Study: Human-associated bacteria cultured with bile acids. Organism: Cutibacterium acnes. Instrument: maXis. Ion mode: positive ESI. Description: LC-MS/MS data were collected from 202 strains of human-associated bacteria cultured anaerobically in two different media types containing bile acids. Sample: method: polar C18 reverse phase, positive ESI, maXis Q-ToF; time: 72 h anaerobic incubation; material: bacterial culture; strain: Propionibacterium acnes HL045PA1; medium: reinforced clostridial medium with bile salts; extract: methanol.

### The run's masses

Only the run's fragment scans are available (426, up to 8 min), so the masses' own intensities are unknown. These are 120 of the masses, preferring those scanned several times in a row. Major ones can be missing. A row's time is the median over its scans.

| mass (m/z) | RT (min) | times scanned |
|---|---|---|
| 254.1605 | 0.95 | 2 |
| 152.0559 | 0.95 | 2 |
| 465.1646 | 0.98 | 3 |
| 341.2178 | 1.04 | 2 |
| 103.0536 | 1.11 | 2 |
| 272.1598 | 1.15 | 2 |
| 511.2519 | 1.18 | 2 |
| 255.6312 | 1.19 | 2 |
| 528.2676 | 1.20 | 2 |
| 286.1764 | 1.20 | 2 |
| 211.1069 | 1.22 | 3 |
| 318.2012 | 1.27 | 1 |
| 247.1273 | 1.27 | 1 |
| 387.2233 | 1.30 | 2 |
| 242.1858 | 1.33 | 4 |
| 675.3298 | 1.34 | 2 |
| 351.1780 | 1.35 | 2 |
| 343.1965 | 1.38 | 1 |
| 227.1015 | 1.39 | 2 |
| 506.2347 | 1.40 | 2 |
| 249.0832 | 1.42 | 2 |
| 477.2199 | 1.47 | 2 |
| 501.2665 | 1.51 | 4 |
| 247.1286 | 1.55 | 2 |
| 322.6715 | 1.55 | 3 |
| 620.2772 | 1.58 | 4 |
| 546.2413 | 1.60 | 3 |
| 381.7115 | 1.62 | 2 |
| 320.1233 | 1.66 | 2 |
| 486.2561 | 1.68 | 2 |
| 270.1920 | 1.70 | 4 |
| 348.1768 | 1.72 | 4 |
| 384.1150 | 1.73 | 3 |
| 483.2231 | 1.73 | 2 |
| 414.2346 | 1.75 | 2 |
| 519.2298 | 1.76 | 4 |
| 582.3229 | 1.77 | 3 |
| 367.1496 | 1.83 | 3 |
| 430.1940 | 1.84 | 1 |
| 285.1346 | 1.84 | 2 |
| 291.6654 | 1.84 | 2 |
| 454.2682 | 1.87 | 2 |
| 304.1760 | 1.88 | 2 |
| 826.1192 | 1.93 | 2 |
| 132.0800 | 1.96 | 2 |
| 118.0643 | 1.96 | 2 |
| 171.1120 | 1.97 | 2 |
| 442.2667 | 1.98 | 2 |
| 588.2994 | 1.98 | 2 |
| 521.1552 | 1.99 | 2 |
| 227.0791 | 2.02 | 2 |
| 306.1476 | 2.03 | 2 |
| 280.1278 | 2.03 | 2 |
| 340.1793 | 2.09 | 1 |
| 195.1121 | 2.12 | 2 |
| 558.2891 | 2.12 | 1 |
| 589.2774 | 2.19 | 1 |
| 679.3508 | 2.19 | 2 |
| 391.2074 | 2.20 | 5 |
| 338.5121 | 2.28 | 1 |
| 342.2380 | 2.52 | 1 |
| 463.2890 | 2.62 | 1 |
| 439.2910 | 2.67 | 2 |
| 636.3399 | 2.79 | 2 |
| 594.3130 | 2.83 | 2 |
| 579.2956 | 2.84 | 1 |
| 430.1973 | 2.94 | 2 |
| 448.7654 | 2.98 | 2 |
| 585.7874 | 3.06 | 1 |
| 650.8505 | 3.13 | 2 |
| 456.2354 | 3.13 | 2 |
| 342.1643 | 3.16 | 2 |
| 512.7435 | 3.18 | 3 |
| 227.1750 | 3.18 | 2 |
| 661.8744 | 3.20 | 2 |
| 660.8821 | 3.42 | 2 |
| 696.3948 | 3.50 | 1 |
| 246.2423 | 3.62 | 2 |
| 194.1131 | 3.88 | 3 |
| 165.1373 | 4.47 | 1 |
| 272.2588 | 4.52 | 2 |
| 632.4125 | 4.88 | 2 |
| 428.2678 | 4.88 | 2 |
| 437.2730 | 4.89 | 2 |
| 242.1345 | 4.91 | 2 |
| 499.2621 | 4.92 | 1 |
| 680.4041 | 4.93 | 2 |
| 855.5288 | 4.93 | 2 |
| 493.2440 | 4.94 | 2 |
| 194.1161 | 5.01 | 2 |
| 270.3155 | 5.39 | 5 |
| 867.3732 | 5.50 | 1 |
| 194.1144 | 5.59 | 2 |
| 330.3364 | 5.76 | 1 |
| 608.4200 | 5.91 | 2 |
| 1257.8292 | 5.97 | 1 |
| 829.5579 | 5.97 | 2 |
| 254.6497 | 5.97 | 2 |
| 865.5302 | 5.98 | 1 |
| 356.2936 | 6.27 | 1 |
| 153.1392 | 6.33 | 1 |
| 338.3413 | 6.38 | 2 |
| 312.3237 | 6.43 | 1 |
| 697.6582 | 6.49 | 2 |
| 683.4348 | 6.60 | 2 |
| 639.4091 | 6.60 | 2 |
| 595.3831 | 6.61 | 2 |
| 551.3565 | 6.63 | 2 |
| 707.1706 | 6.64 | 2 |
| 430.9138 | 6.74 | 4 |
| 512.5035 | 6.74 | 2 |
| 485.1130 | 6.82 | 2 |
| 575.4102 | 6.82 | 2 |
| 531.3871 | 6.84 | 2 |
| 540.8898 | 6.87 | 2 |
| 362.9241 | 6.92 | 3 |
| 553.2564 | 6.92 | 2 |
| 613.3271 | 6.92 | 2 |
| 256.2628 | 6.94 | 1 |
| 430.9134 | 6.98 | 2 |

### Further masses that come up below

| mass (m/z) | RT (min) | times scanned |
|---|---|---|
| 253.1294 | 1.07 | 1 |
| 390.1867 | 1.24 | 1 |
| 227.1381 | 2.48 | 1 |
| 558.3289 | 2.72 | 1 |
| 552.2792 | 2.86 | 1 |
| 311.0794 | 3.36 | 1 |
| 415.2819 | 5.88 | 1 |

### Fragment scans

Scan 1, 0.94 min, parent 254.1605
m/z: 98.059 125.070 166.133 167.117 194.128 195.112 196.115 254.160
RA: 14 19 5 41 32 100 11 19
Tentatively Verpacamide A, NC(N)=NCCCC1NC(=O)C2CCCN2C1=O or a related isomer (C11H19N5O2, [M+H]+). Likely class: Carboxylic acids and derivatives.
Peak assignments:
- 195.112 = C10H15N2O2+ (CH5N3 lost)
- 194.128 = C10H16N3O+ (CH4N2O lost)
- 167.117 = C9H15N2O+ (C2H5N3O lost)
- 166.133 = C9H16N3+ (C2H4N2O2 lost)
- 125.070 = C6H9N2O+
- 98.059 = C5H8NO+

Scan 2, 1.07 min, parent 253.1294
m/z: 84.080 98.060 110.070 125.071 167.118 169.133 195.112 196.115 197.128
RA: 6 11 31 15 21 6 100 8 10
Tentatively Pro-His, O=C(O)C(Cc1cnc[nH]1)NC(=O)C1CCCN1 or a related isomer (C11H16N4O3, [M+H]+). Likely class: Carboxylic acids and derivatives.
Ranked candidates for C11H16N4O3 [M+H]+:
- Pro-His, O=C(O)C(Cc1cnc[nH]1)NC(=O)C1CCCN1 (0.39)
- Histidylproline, NC(Cc1c[nH]cn1)C(=O)N1CCCC1C(=O)O (0.06)
- none of these (0.55)
Peak assignments:
- 197.128 = C10H17N2O2+ (CN2O lost)
- 195.112 = C10H15N2O2+ (CH2N2O lost)
- 169.133 = C9H17N2O+ (C2N2O2 lost)
- 167.118 = C9H15N2O+ (C2H2N2O2 lost)
- 125.071 = C6H9N2O+
- 110.070 = C5H8N3+
- 98.060 = C5H8NO+
- 84.080 = C5H10N+

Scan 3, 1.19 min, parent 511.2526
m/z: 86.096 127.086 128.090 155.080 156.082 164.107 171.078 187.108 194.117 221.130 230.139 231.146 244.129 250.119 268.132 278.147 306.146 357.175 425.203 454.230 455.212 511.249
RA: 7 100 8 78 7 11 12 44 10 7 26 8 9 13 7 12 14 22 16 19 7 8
Tentatively CC(NC(=O)C1CCCN1C(=O)CNC(=O)C1CC(O)CN1C(=O)C1CCCN1C(=O)CN)C(=O)O or a related isomer (C22H34N6O8, [M+H]+).
Peak assignments:
- 511.249 = C22H35N6O8+ precursor
- 455.212 = C20H31N4O8+ (C2H4N2 lost)
- 454.230 = C20H32N5O7+ (C2H3NO lost)
- 425.203 = C19H29N4O7+ (C3H6N2O lost)
- 357.175 = C15H25N4O6+
- 250.119 = C12H16N3O3+
- 244.129 = C10H18N3O4+
- 230.139 = C11H20NO4+
- 194.117 = C11H16NO2+
- 187.108 = C8H15N2O3+
- 164.107 = C10H14NO+
- 155.080 = C5H9N5O+•
- 127.086 = C6H11N2O+
- 86.096 = C5H12N+

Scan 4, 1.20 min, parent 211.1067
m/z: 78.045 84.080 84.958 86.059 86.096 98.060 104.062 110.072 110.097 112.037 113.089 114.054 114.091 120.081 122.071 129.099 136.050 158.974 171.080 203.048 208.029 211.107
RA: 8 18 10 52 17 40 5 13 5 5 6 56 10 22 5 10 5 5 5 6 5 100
Likely formula C10H14N2O3 ([M+H]+, ion C10H15N2O3+). A better scan would help confirm this.
Ranked candidates for C10H14N2O3 [M+H]+:
- Cyclic-Pro-hyp, O=C1C2CC(O)CN2C(=O)C2CCCN12 (0.18)
- none of these (0.82)
Peak assignments:
- 211.107 = C10H15N2O3+ precursor
- 120.081 = C8H10N+ (C2H5NO3 lost)
- 114.091 = C6H12NO+ (C4H3NO2 lost)
- 114.054 = C5H8NO2+ (C5H7NO lost)
- 110.097 = C7H12N+
- 98.060 = C5H8NO+
- 86.096 = C5H12N+
- 84.080 = C5H10N+

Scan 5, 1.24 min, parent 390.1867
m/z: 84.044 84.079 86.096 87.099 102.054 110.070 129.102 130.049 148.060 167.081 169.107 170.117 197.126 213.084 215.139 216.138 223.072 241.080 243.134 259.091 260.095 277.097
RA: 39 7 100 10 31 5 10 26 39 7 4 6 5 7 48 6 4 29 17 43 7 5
Tentatively Leu-Glu-Glu, CC(C)CC(N)C(=O)NC(CCC(=O)O)C(=O)NC(CCC(=O)O)C(=O)O or a related isomer (C16H27N3O8, [M+H]+). Likely class: Polypeptides.
Ranked candidates for C16H27N3O8 [M+H]+:
- Leu-Glu-Glu, CC(C)CC(N)C(=O)NC(CCC(=O)O)C(=O)NC(CCC(=O)O)C(=O)O (0.40)
- Ile-Glu-Glu, CCC(C)C(N)C(=O)NC(CCC(=O)O)C(=O)NC(CCC(=O)O)C(=O)O (0.06)
- none of these (0.54)
Peak assignments:
- 259.091 = C10H15N2O6+
- 243.134 = C11H19N2O4+
- 216.138 = C14H18NO+
- 215.139 = C10H19N2O3+
- 170.117 = C9H16NO2+
- 167.081 = C8H11N2O2+
- 148.060 = C5H10NO4+
- 129.102 = C6H13N2O+
- 110.070 = C5H8N3+
- 102.054 = C4H8NO2+
- 86.096 = C5H12N+
- 84.044 = C4H6NO+

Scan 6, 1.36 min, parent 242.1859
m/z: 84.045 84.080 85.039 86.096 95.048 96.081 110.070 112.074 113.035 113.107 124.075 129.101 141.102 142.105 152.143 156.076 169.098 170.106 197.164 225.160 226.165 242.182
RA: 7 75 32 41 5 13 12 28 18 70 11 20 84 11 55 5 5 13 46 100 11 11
Likely formula C12H23N3O2 ([M+H]+, ion C12H24N3O2+). Likely class: Carboxylic acids and derivatives.
Ranked candidates for C12H23N3O2 [M+H]+:
- 3-(4-aminobutyl)-6-(2-methylpropyl)piperazine-2,5-dione, CC(C)CC1NC(=O)C(CCCCN)NC1=O (0.27)
- 3-(4-aminobutyl)-6-[(2S)-butan-2-yl]piperazine-2,5-dione, CCC(C)C1NC(=O)C(CCCCN)NC1=O (in silico) (0.08)
- none of these (0.65)
Peak assignments:
- 225.160 = C12H21N2O2+ (NH3 lost)
- 197.164 = C11H21N2O+ (CH3NO lost)
- 169.098 = C8H13N2O2+ (C4H11N lost)
- 156.076 = C6H10N3O2+ (C6H14 lost)
- 152.143 = C10H18N+ (C2H6N2O2 lost)
- 141.102 = C7H13N2O+
- 124.075 = C7H10NO+
- 113.107 = C6H13N2+
- 113.035 = C4H5N2O2+
- 110.070 = C5H8N3+
- 96.081 = C6H10N+
- 86.096 = C5H12N+
- 85.039 = C3H5N2O+
- 84.080 = C5H10N+
- 84.045 = C4H6NO+

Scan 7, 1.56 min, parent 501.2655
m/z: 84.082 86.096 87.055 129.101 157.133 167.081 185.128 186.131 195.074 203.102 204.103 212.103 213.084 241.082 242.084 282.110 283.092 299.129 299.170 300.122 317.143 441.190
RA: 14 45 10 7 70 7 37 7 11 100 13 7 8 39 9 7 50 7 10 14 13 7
Likely formula C21H36N6O8 ([M+H]+, ion C21H37N6O8+). Likely class: Polypeptides.
Ranked candidates for C21H36N6O8 [M+H]+:
- CC(C)CC(NC(=O)C(C)N)C(=O)NC(CC(N)=O)C(=O)N1CCCC1C(=O)NC(CO)C(=O)O (in silico) (0.07)
- CCC(C)C(NC(=O)C(C)N)C(=O)NC(CC(N)=O)C(=O)N1CCCC1C(=O)NC(CO)C(=O)O (in silico) (0.04)
- none of these (0.89)
Peak assignments:
- 317.143 = C7H21N6O8+
- 300.122 = C14H20O7+•
- 283.092 = C12H15N2O6+
- 212.103 = C9H14N3O3+
- 203.102 = C8H15N2O4+
- 185.128 = C9H17N2O2+
- 167.081 = C8H11N2O2+
- 157.133 = C8H17N2O+
- 87.055 = C3H7N2O+
- 86.096 = C5H12N+

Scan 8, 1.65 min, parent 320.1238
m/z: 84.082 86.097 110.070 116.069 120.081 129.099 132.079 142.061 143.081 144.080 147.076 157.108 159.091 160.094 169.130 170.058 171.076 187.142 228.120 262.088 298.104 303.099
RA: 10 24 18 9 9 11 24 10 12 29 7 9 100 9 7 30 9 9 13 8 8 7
Likely Tryptophyl-Aspartate, NC(Cc1c[nH]c2ccccc12)C(=O)NC(CC(=O)O)C(=O)O or a close isomer (C15H17N3O5, [M+H]+). Likely class: Carboxylic acids and derivatives.
Peak assignments:
- 303.099 = C15H15N2O5+ (NH3 lost)
- 171.076 = C7H11N2O3+
- 170.058 = C8H10O4+•
- 159.091 = C10H11N2+
- 147.076 = C5H11N2O3+
- 144.080 = C10H10N+
- 143.081 = C6H11N2O2+
- 142.061 = C5H8N3O2+
- 120.081 = C8H10N+
- 86.097 = C5H12N+

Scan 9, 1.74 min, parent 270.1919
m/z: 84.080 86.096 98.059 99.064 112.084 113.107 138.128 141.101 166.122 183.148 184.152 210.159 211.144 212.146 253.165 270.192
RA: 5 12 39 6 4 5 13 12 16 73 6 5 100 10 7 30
Likely formula C12H23N5O2 ([M+H]+, ion C12H24N5O2+). Likely class: Carboxylic acids and derivatives.
Ranked candidates for C12H23N5O2 [M+H]+:
- cyclo(L-Leu-Arg), CC(C)CC1NC(=O)C(CCCNC(=N)N)NC1=O (0.44)
- CCC(C)C1NC(=O)C(CCCNC(=N)N)NC1=O (in silico) (0.07)
- none of these (0.49)
Peak assignments:
- 270.192 = C12H24N5O2+ precursor
- 253.165 = C12H21N4O2+ (NH3 lost)
- 211.144 = C11H19N2O2+ (CH5N3 lost)
- 210.159 = C11H20N3O+ (CH4N2O lost)
- 166.122 = C10H16NO+
- 141.101 = C7H13N2O+
- 138.128 = C9H16N+
- 113.107 = C6H13N2+
- 86.096 = C5H12N+
- 84.080 = C5H10N+

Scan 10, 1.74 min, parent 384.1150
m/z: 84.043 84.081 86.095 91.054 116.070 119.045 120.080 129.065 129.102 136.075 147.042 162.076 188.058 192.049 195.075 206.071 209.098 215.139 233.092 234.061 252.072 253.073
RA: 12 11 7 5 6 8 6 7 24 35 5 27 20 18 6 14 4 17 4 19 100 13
Likely S-N6-succinyladenosine, O=C(O)CC(Nc1ncnc2c1ncn2C1OC(CO)C(O)C1O)C(=O)O (C14H17N5O8, [M+H]+). Likely class: Purine nucleosides.
Ranked candidates for C14H17N5O8 [M+H]+:
- S-N6-succinyladenosine, O=C(O)CC(Nc1ncnc2c1ncn2C1OC(CO)C(O)C1O)C(=O)O (0.79)
- none of these (0.21)
Peak assignments:
- 233.092 = C12H13N2O3+
- 206.071 = C13H8N3+
- 188.058 = C10H8N2O2+•
- 136.075 = C6H8N4+•
- 129.102 = C6H13N2O+
- 119.045 = C3H7N2O3+
- 116.070 = C5H10NO2+
- 91.054 = C7H7+
- 84.081 = C5H10N+

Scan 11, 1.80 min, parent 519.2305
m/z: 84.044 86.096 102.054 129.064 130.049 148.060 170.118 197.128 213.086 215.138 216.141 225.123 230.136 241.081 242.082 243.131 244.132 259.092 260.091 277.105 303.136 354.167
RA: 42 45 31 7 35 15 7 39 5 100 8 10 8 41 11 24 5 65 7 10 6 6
Likely formula C21H34N4O11 ([M+H]+, ion C21H35N4O11+). Likely class: Polypeptides.
Ranked candidates for C21H34N4O11 [M+H]+:
- CC(C)CC(NC(=O)C(N)CCC(=O)O)C(=O)NC(CCC(=O)O)C(=O)NC(CCC(=O)O)C(=O)O (in silico) (0.15)
- none of these (0.85)
Peak assignments:
- 260.091 = C14H14NO4+
- 259.092 = C10H15N2O6+
- 243.131 = C6H19N4O6+
- 241.081 = C10H13N2O5+
- 225.123 = C11H17N2O3+
- 215.138 = C10H19N2O3+
- 213.086 = C9H13N2O4+
- 197.128 = C10H17N2O2+
- 170.118 = C9H16NO2+
- 148.060 = C5H10NO4+
- 130.049 = C5H8NO3+
- 86.096 = C5H12N+
- 84.044 = C4H6NO+

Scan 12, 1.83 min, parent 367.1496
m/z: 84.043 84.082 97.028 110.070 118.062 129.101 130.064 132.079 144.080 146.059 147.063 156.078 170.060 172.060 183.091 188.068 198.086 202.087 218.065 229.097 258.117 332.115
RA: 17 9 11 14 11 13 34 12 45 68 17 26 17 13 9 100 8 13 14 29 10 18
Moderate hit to 1-beta-D-Glucopyranosyl-L-tryptophan, NC(Cc1cn(C2OC(CO)C(O)C(O)C2O)c2ccccc12)C(=O)O; C17H22N2O7 as [M+H]+. The formula is firmer than the structure. Compound class: Nucleosides, nucleotides, and analogues / Nucleoside and nucleotide analogues.
Peak assignments:
- 332.115 = C17H18NO6+ (H2O + NH3 lost)
- 229.097 = C13H13N2O2+
- 218.065 = C8H12NO6+
- 202.087 = C12H12NO2+
- 183.091 = C12H11N2+
- 172.060 = C7H10NO4+
- 170.060 = C11H8NO+
- 146.059 = C9H8NO+
- 144.080 = C10H10N+
- 130.064 = C9H8N+

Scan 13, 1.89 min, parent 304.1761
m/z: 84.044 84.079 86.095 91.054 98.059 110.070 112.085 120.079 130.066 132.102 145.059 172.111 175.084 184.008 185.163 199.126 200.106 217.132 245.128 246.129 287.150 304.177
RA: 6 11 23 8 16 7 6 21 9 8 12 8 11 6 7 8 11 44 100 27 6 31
Likely N=C(N)NCCCC1NC(=O)C(Cc2ccccc2)NC1=O or a close isomer (C15H21N5O2, [M+H]+). Likely class: Carboxylic acids and derivatives.
Peak assignments:
- 304.177 = C15H22N5O2+ precursor
- 287.150 = C15H19N4O2+ (NH3 lost)
- 245.128 = C14H17N2O2+ (CH5N3 lost)
- 217.132 = C11H15N5+•
- 200.106 = C13H14NO+
- 175.084 = C8H9N5+•
- 172.111 = C12H14N+
- 132.102 = C6H14NO2+
- 130.066 = C9H8N+
- 98.059 = C5H8NO+
- 91.054 = C7H7+
- 84.044 = C4H6NO+

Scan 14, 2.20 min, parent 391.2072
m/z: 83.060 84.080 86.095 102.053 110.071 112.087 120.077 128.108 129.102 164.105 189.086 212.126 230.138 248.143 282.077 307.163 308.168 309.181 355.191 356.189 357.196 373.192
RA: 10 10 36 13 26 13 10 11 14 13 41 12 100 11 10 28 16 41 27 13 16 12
Likely formula C17H30N2O8 ([M+H]+, ion C17H31N2O8+). Likely class: Carboxylic acids and derivatives. A better scan would help confirm this.
Ranked candidates for C17H30N2O8 [M+H]+:
- CC(C)CC(NCC(=O)C(O)C(O)C(O)CO)C(=O)N1CCCC1C(=O)O (in silico) (0.16)
- none of these (0.84)
Peak assignments:
- 309.181 = C16H25N2O4+
- 307.163 = C16H23N2O4+
- 230.138 = C11H20NO4+
- 189.086 = C7H13N2O4+
- 129.102 = C6H13N2O+
- 128.108 = C7H14NO+
- 84.080 = C5H10N+
- 83.060 = C4H7N2+

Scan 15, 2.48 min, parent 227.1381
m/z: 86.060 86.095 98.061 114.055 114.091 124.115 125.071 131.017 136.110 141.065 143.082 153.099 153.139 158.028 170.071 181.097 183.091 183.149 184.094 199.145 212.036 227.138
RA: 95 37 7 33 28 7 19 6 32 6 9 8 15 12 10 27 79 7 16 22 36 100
Tentatively cyclo(L-Leu-L-4-Hyp), CC(C)CC1NC(=O)C2CC(O)CN2C1=O or a related isomer (C11H18N2O3, [M+H]+). A better scan would help confirm this.
Ranked candidates for C11H18N2O3 [M+H]+:
- cyclo(L-Leu-L-4-Hyp), CC(C)CC1NC(=O)C2CC(O)CN2C1=O (0.39)
- cyclo(2-Hydroxy-Pro-Leu), CC(C)CC1NC(=O)C2(O)CCCN2C1=O (0.10)
- CCC(C)C1NC(=O)C2CC(O)CN2C1=O (0.06)
- none of these (0.45)
Peak assignments:
- 227.138 = C11H19N2O3+ precursor
- 199.145 = C10H19N2O2+ (CO lost)
- 183.149 = C10H19N2O+ (CO2 lost)
- 181.097 = C9H13N2O2+ (C2H6O lost)
- 153.139 = C9H17N2+ (C2H2O3 lost)
- 143.082 = C6H11N2O2+ (C5H8O lost)
- 141.065 = C6H9N2O2+ (C5H10O lost)
- 125.071 = C6H9N2O+
- 114.091 = C6H12NO+
- 114.055 = C5H8NO2+
- 86.060 = C4H8NO+

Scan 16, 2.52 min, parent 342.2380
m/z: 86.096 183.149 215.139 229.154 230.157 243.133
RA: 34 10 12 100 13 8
diprotin A, CCC(C)C(N)C(=O)N1CCCC1C(=O)NC(C(=O)O)C(C)CC or a close isomer (C17H31N3O4, [M+H]+).
Peak assignments:
- 243.133 = C11H19N2O4+ (C6H13N lost)
- 229.154 = C11H21N2O3+
- 215.139 = C10H19N2O3+
- 183.149 = C10H19N2O+
- 86.096 = C5H12N+

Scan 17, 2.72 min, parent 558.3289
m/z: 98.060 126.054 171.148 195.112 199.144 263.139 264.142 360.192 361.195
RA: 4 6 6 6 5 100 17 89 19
Likely CC(C)C(N)C(=O)NC(C(=O)N1CCCC1C(=O)N1CCCC1C(=O)NC(Cc1ccccc1)C(=O)O)C(C)C or a close isomer (C29H43N5O6, [M+H]+). Likely class: Polypeptides.
Peak assignments:
- 360.192 = C19H26N3O4+
- 263.139 = C14H19N2O3+
- 199.144 = C10H19N2O2+
- 195.112 = C10H15N2O2+
- 98.060 = C5H8NO+

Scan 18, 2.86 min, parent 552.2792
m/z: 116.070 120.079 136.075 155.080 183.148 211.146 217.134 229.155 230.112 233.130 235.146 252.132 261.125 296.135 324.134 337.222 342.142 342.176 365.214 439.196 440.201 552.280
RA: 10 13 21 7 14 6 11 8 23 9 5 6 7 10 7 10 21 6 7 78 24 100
Tentatively CCC(C)C(NC(=O)C1CCCN1C(=O)C(Cc1ccccc1)NC(=O)C1CCCN1C(=O)CN)C(=O)O or a related isomer (C27H39N5O6, [M+Na]+).
Ranked candidates for C27H39N5O6 [M+Na]+:
- CCC(C)C(NC(=O)C1CCCN1C(=O)C(Cc1ccccc1)NC(=O)C1CCCN1C(=O)CN)C(=O)O (0.11)
- CC(C)CC(NC(=O)C1CCCN1C(=O)C(Cc1ccccc1)NC(=O)C1CCCN1C(=O)CN)C(=O)O (0.05)
- none of these (0.84)
Peak assignments:
- 552.280 = C27H39N5NaO6+ precursor
- 365.214 = C16H30N4NaO4+
- 261.125 = C17H18NaO+
- 252.132 = C10H19N3NaO3+
- 230.112 = C7H17N3NaO4+
- 229.155 = C11H21N2O3+
- 217.134 = C13H17N2O+
- 183.148 = C10H19N2O+
- 136.075 = C8H10NO+
- 120.079 = C6H11NNa+

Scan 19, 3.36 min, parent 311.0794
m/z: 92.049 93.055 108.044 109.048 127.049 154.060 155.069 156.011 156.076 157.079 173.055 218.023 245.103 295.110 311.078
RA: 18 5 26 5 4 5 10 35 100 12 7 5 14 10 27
Likely Sulfadimethoxine, COc1cc(NS(=O)(=O)c2ccc(N)cc2)nc(OC)n1 (C12H14N4O4S, [M+H]+). Likely class: Benzene and substituted derivatives.
Ranked candidates for C12H14N4O4S [M+H]+:
- Sulfadimethoxine, COc1cc(NS(=O)(=O)c2ccc(N)cc2)nc(OC)n1 (0.77)
- sulphamoprine, COc1cc(OC)nc(NS(=O)(=O)c2ccc(N)cc2)n1 (0.09)
- Sulfadoxine, COc1ncnc(NS(=O)(=O)c2ccc(N)cc2)c1OC (0.05)
- none of these (0.09)
Peak assignments:
- 311.078 = C12H15N4O4S+ precursor
- 245.103 = C12H13N4O2+ (H2O2S lost)
- 218.023 = C6H8N3O4S+ (piece *S(=O)(=O)Nc1cc(OC)nc(OC)n1)
- 173.055 = C6H9N2O4+
- 156.076 = C6H10N3O2+ (piece *Nc1cc(OC)nc(OC)n1)
- 156.011 = C6H6NO2S+ (piece *S(=O)(=O)c1ccc(N)cc1)
- 154.060 = C6H8N3O2+ (piece *Nc1cc(OC)nc(OC)n1)
- 127.049 = C5H7N2O2+
- 108.044 = C6H6NO+
- 92.049 = C6H6N+ (piece *c1ccc(N)cc1)

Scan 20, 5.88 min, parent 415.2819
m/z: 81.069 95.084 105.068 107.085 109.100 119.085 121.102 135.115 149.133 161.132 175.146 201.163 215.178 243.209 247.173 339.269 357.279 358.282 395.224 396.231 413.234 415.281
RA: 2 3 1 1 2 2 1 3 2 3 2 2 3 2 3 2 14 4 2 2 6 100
ChenoDeoxyCholic acid, CC(CCC(=O)O)C1CCC2C3C(O)CC4CC(O)CCC4(C)C3CCC12C or a close isomer (C24H40O4, [M+Na]+). Likely class: Steroids and steroid derivatives.
Peak assignments:
- 415.281 = C24H40NaO4+ precursor
- 357.279 = C24H37O2+
- 339.269 = C24H35O+
- 201.163 = C15H21+
- 161.132 = C12H17+
- 149.133 = C11H17+
- 121.102 = C9H13+
- 119.085 = C9H11+
- 107.085 = C8H11+

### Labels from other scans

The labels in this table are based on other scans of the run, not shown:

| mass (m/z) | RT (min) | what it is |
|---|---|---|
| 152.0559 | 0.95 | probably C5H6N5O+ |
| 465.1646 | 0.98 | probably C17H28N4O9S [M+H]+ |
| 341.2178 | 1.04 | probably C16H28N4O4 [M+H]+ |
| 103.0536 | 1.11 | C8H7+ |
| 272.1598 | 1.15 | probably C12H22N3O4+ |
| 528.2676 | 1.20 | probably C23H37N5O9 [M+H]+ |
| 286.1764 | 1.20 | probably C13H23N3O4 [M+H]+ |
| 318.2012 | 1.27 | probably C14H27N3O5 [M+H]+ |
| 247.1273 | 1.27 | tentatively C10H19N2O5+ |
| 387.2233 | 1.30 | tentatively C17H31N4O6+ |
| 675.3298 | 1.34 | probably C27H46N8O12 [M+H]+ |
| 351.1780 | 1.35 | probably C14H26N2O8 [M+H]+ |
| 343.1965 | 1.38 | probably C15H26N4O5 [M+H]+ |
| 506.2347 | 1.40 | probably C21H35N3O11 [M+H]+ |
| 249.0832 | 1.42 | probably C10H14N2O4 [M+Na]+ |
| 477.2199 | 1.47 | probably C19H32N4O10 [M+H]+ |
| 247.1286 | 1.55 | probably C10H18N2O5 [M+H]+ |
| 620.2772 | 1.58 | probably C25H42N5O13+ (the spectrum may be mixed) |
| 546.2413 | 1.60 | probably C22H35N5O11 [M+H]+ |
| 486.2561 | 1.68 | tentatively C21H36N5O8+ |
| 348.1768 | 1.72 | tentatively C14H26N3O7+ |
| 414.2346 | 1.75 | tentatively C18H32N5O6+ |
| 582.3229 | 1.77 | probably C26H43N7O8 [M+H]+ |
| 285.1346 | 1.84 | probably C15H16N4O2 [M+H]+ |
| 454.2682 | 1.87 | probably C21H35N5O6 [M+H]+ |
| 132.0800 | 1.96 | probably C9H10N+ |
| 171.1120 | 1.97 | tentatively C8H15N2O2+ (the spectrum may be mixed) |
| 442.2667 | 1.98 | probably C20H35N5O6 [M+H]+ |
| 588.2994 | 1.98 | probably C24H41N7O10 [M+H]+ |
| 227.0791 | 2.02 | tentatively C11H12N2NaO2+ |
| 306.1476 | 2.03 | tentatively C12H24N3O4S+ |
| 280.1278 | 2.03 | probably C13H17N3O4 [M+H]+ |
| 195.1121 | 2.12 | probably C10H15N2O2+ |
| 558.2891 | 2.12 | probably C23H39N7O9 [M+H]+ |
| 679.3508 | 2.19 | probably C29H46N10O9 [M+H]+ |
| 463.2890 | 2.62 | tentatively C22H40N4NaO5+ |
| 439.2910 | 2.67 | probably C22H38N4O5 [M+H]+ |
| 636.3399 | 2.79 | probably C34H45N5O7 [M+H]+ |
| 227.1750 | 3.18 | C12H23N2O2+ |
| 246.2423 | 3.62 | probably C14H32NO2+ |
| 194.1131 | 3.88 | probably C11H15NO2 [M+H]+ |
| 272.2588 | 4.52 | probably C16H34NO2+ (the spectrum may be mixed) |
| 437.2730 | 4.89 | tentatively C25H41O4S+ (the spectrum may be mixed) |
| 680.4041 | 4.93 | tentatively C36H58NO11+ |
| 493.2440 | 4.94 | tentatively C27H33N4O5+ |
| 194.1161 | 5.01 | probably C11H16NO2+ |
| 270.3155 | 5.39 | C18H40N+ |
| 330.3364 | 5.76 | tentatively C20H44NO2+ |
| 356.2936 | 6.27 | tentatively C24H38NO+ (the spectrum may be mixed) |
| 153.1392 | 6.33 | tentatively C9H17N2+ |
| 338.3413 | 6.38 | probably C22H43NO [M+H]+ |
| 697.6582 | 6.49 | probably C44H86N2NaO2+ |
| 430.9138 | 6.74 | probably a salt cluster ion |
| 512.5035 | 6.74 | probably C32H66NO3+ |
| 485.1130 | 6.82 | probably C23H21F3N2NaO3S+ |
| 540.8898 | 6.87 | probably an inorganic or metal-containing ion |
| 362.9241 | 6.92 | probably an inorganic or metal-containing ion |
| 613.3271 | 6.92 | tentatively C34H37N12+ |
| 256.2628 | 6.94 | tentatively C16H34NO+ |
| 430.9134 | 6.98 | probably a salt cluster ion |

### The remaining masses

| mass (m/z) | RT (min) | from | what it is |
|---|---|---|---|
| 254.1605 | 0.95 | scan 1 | tentatively Verpacamide A or an isomer, C11H19N5O2 [M+H]+ |
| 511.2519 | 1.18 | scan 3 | tentatively CC(NC(=O)C1CCCN1C(=O)CNC(=O)C1CC(O)CN1C(=O)C1CCCN1C(=O)CN)C(=O)O or an isomer, C22H34N6O8 [M+H]+ |
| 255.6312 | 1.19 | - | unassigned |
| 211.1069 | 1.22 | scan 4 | probably C10H14N2O3 [M+H]+ |
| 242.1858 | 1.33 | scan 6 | probably C12H23N3O2 [M+H]+ |
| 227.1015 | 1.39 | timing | probably [M+H]+ of the molecule that gives 249.0832 (C10H14N2O4) |
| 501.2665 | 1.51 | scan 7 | probably C21H36N6O8 [M+H]+ |
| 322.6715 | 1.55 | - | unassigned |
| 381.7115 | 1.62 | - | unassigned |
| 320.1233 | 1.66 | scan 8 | likely Tryptophyl-Aspartate or an isomer, C15H17N3O5 [M+H]+ |
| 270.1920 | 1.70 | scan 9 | probably C12H23N5O2 [M+H]+ |
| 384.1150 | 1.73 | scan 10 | likely S-N6-succinyladenosine, C14H17N5O8 [M+H]+ |
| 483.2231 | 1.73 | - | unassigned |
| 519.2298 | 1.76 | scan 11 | probably C21H34N4O11 [M+H]+ |
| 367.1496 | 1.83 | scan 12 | tentatively 1-beta-D-Glucopyranosyl-L-tryptophan or an isomer, C17H22N2O7 [M+H]+ |
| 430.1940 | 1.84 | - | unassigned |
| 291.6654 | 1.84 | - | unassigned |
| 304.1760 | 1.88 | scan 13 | likely N=C(N)NCCCC1NC(=O)C(Cc2ccccc2)NC1=O or an isomer, C15H21N5O2 [M+H]+ |
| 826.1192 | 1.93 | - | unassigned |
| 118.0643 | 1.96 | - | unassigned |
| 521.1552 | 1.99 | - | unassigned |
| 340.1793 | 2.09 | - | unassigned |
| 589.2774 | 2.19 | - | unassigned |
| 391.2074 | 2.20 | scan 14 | probably C17H30N2O8 [M+H]+ |
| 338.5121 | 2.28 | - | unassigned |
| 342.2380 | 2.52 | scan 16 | diprotin A or an isomer, C17H31N3O4 [M+H]+ |
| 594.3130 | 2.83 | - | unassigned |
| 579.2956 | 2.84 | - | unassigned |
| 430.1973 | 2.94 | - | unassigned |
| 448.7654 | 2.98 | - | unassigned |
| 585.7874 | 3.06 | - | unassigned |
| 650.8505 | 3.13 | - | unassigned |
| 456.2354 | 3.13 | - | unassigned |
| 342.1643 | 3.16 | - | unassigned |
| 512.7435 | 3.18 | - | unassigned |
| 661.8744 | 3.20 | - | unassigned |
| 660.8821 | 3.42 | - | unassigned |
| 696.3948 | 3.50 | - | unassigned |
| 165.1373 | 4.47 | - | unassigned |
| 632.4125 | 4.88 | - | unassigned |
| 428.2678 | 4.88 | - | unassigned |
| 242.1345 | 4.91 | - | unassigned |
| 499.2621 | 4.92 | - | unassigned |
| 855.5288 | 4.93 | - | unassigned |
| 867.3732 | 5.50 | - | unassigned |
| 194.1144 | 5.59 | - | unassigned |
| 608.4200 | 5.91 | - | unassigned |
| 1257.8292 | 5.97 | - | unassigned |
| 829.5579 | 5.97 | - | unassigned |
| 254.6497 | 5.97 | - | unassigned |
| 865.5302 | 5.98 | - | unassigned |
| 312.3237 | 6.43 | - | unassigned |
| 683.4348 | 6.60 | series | likely an ethoxylated polymer, in a series with steps of C2H4O |
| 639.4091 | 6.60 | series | likely an ethoxylated polymer, in a series with steps of C2H4O |
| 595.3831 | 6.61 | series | likely an ethoxylated polymer, in a series with steps of C2H4O |
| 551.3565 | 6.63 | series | likely an ethoxylated polymer, in a series with steps of C2H4O |
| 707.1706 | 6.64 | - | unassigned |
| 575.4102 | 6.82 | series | likely an ethoxylated polymer, in a series with steps of C2H4O |
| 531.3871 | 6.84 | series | likely an ethoxylated polymer, in a series with steps of C2H4O |
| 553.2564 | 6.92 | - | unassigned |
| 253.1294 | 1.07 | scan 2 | tentatively Pro-His or an isomer, C11H16N4O3 [M+H]+ |
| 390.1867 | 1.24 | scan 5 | tentatively Leu-Glu-Glu or an isomer, C16H27N3O8 [M+H]+ |
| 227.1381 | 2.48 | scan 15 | tentatively cyclo(L-Leu-L-4-Hyp) or an isomer, C11H18N2O3 [M+H]+ |
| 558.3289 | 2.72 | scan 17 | likely CC(C)C(N)C(=O)NC(C(=O)N1CCCC1C(=O)N1CCCC1C(=O)NC(Cc1ccccc1)C(=O)O)C(C)C or an isomer, C29H43N5O6 [M+H]+ |
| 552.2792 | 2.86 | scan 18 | tentatively CCC(C)C(NC(=O)C1CCCN1C(=O)C(Cc1ccccc1)NC(=O)C1CCCN1C(=O)CN)C(=O)O or an isomer, C27H39N5O6 [M+Na]+ |
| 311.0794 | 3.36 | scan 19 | likely Sulfadimethoxine, C12H14N4O4S [M+H]+, often an added standard |
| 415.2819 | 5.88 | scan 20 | ChenoDeoxyCholic acid or an isomer, C24H40O4 [M+Na]+ |

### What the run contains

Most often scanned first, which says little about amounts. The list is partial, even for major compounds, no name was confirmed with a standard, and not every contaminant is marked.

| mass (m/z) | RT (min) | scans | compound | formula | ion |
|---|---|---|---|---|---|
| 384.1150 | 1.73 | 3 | likely S-N6-succinyladenosine | C14H17N5O8 | [M+H]+ |
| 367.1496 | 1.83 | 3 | tentatively 1-beta-D-Glucopyranosyl-L-tryptophan or an isomer | C17H22N2O7 | [M+H]+ |
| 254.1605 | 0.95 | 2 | tentatively Verpacamide A or an isomer | C11H19N5O2 | [M+H]+ |
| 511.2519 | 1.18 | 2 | tentatively CC(NC(=O)C1CCCN1C(=O)CNC(=O)C1CC(O)CN1C(=O)C1CCCN1C(=O)CN)C(=O)O or an isomer | C22H34N6O8 | [M+H]+ |
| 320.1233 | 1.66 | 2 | likely Tryptophyl-Aspartate or an isomer | C15H17N3O5 | [M+H]+ |
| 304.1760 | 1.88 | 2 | likely N=C(N)NCCCC1NC(=O)C(Cc2ccccc2)NC1=O or an isomer | C15H21N5O2 | [M+H]+ |
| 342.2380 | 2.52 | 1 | diprotin A or an isomer | C17H31N3O4 | [M+H]+ |
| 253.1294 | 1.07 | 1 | tentatively Pro-His or an isomer | C11H16N4O3 | [M+H]+ |
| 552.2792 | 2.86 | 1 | tentatively CCC(C)C(NC(=O)C1CCCN1C(=O)C(Cc1ccccc1)NC(=O)C1CCCN1C(=O)CN)C(=O)O or an isomer | C27H39N5O6 | [M+Na]+ |
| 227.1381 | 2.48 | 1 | tentatively cyclo(L-Leu-L-4-Hyp) or an isomer | C11H18N2O3 | [M+H]+ |
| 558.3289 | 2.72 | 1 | likely CC(C)C(N)C(=O)NC(C(=O)N1CCCC1C(=O)N1CCCC1C(=O)NC(Cc1ccccc1)C(=O)O)C(C)C or an isomer | C29H43N5O6 | [M+H]+ |
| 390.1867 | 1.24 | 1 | tentatively Leu-Glu-Glu or an isomer | C16H27N3O8 | [M+H]+ |
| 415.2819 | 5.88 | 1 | ChenoDeoxyCholic acid or an isomer | C24H40O4 | [M+Na]+ |
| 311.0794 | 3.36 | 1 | likely Sulfadimethoxine, often an added standard | C12H14N4O4S | [M+H]+ |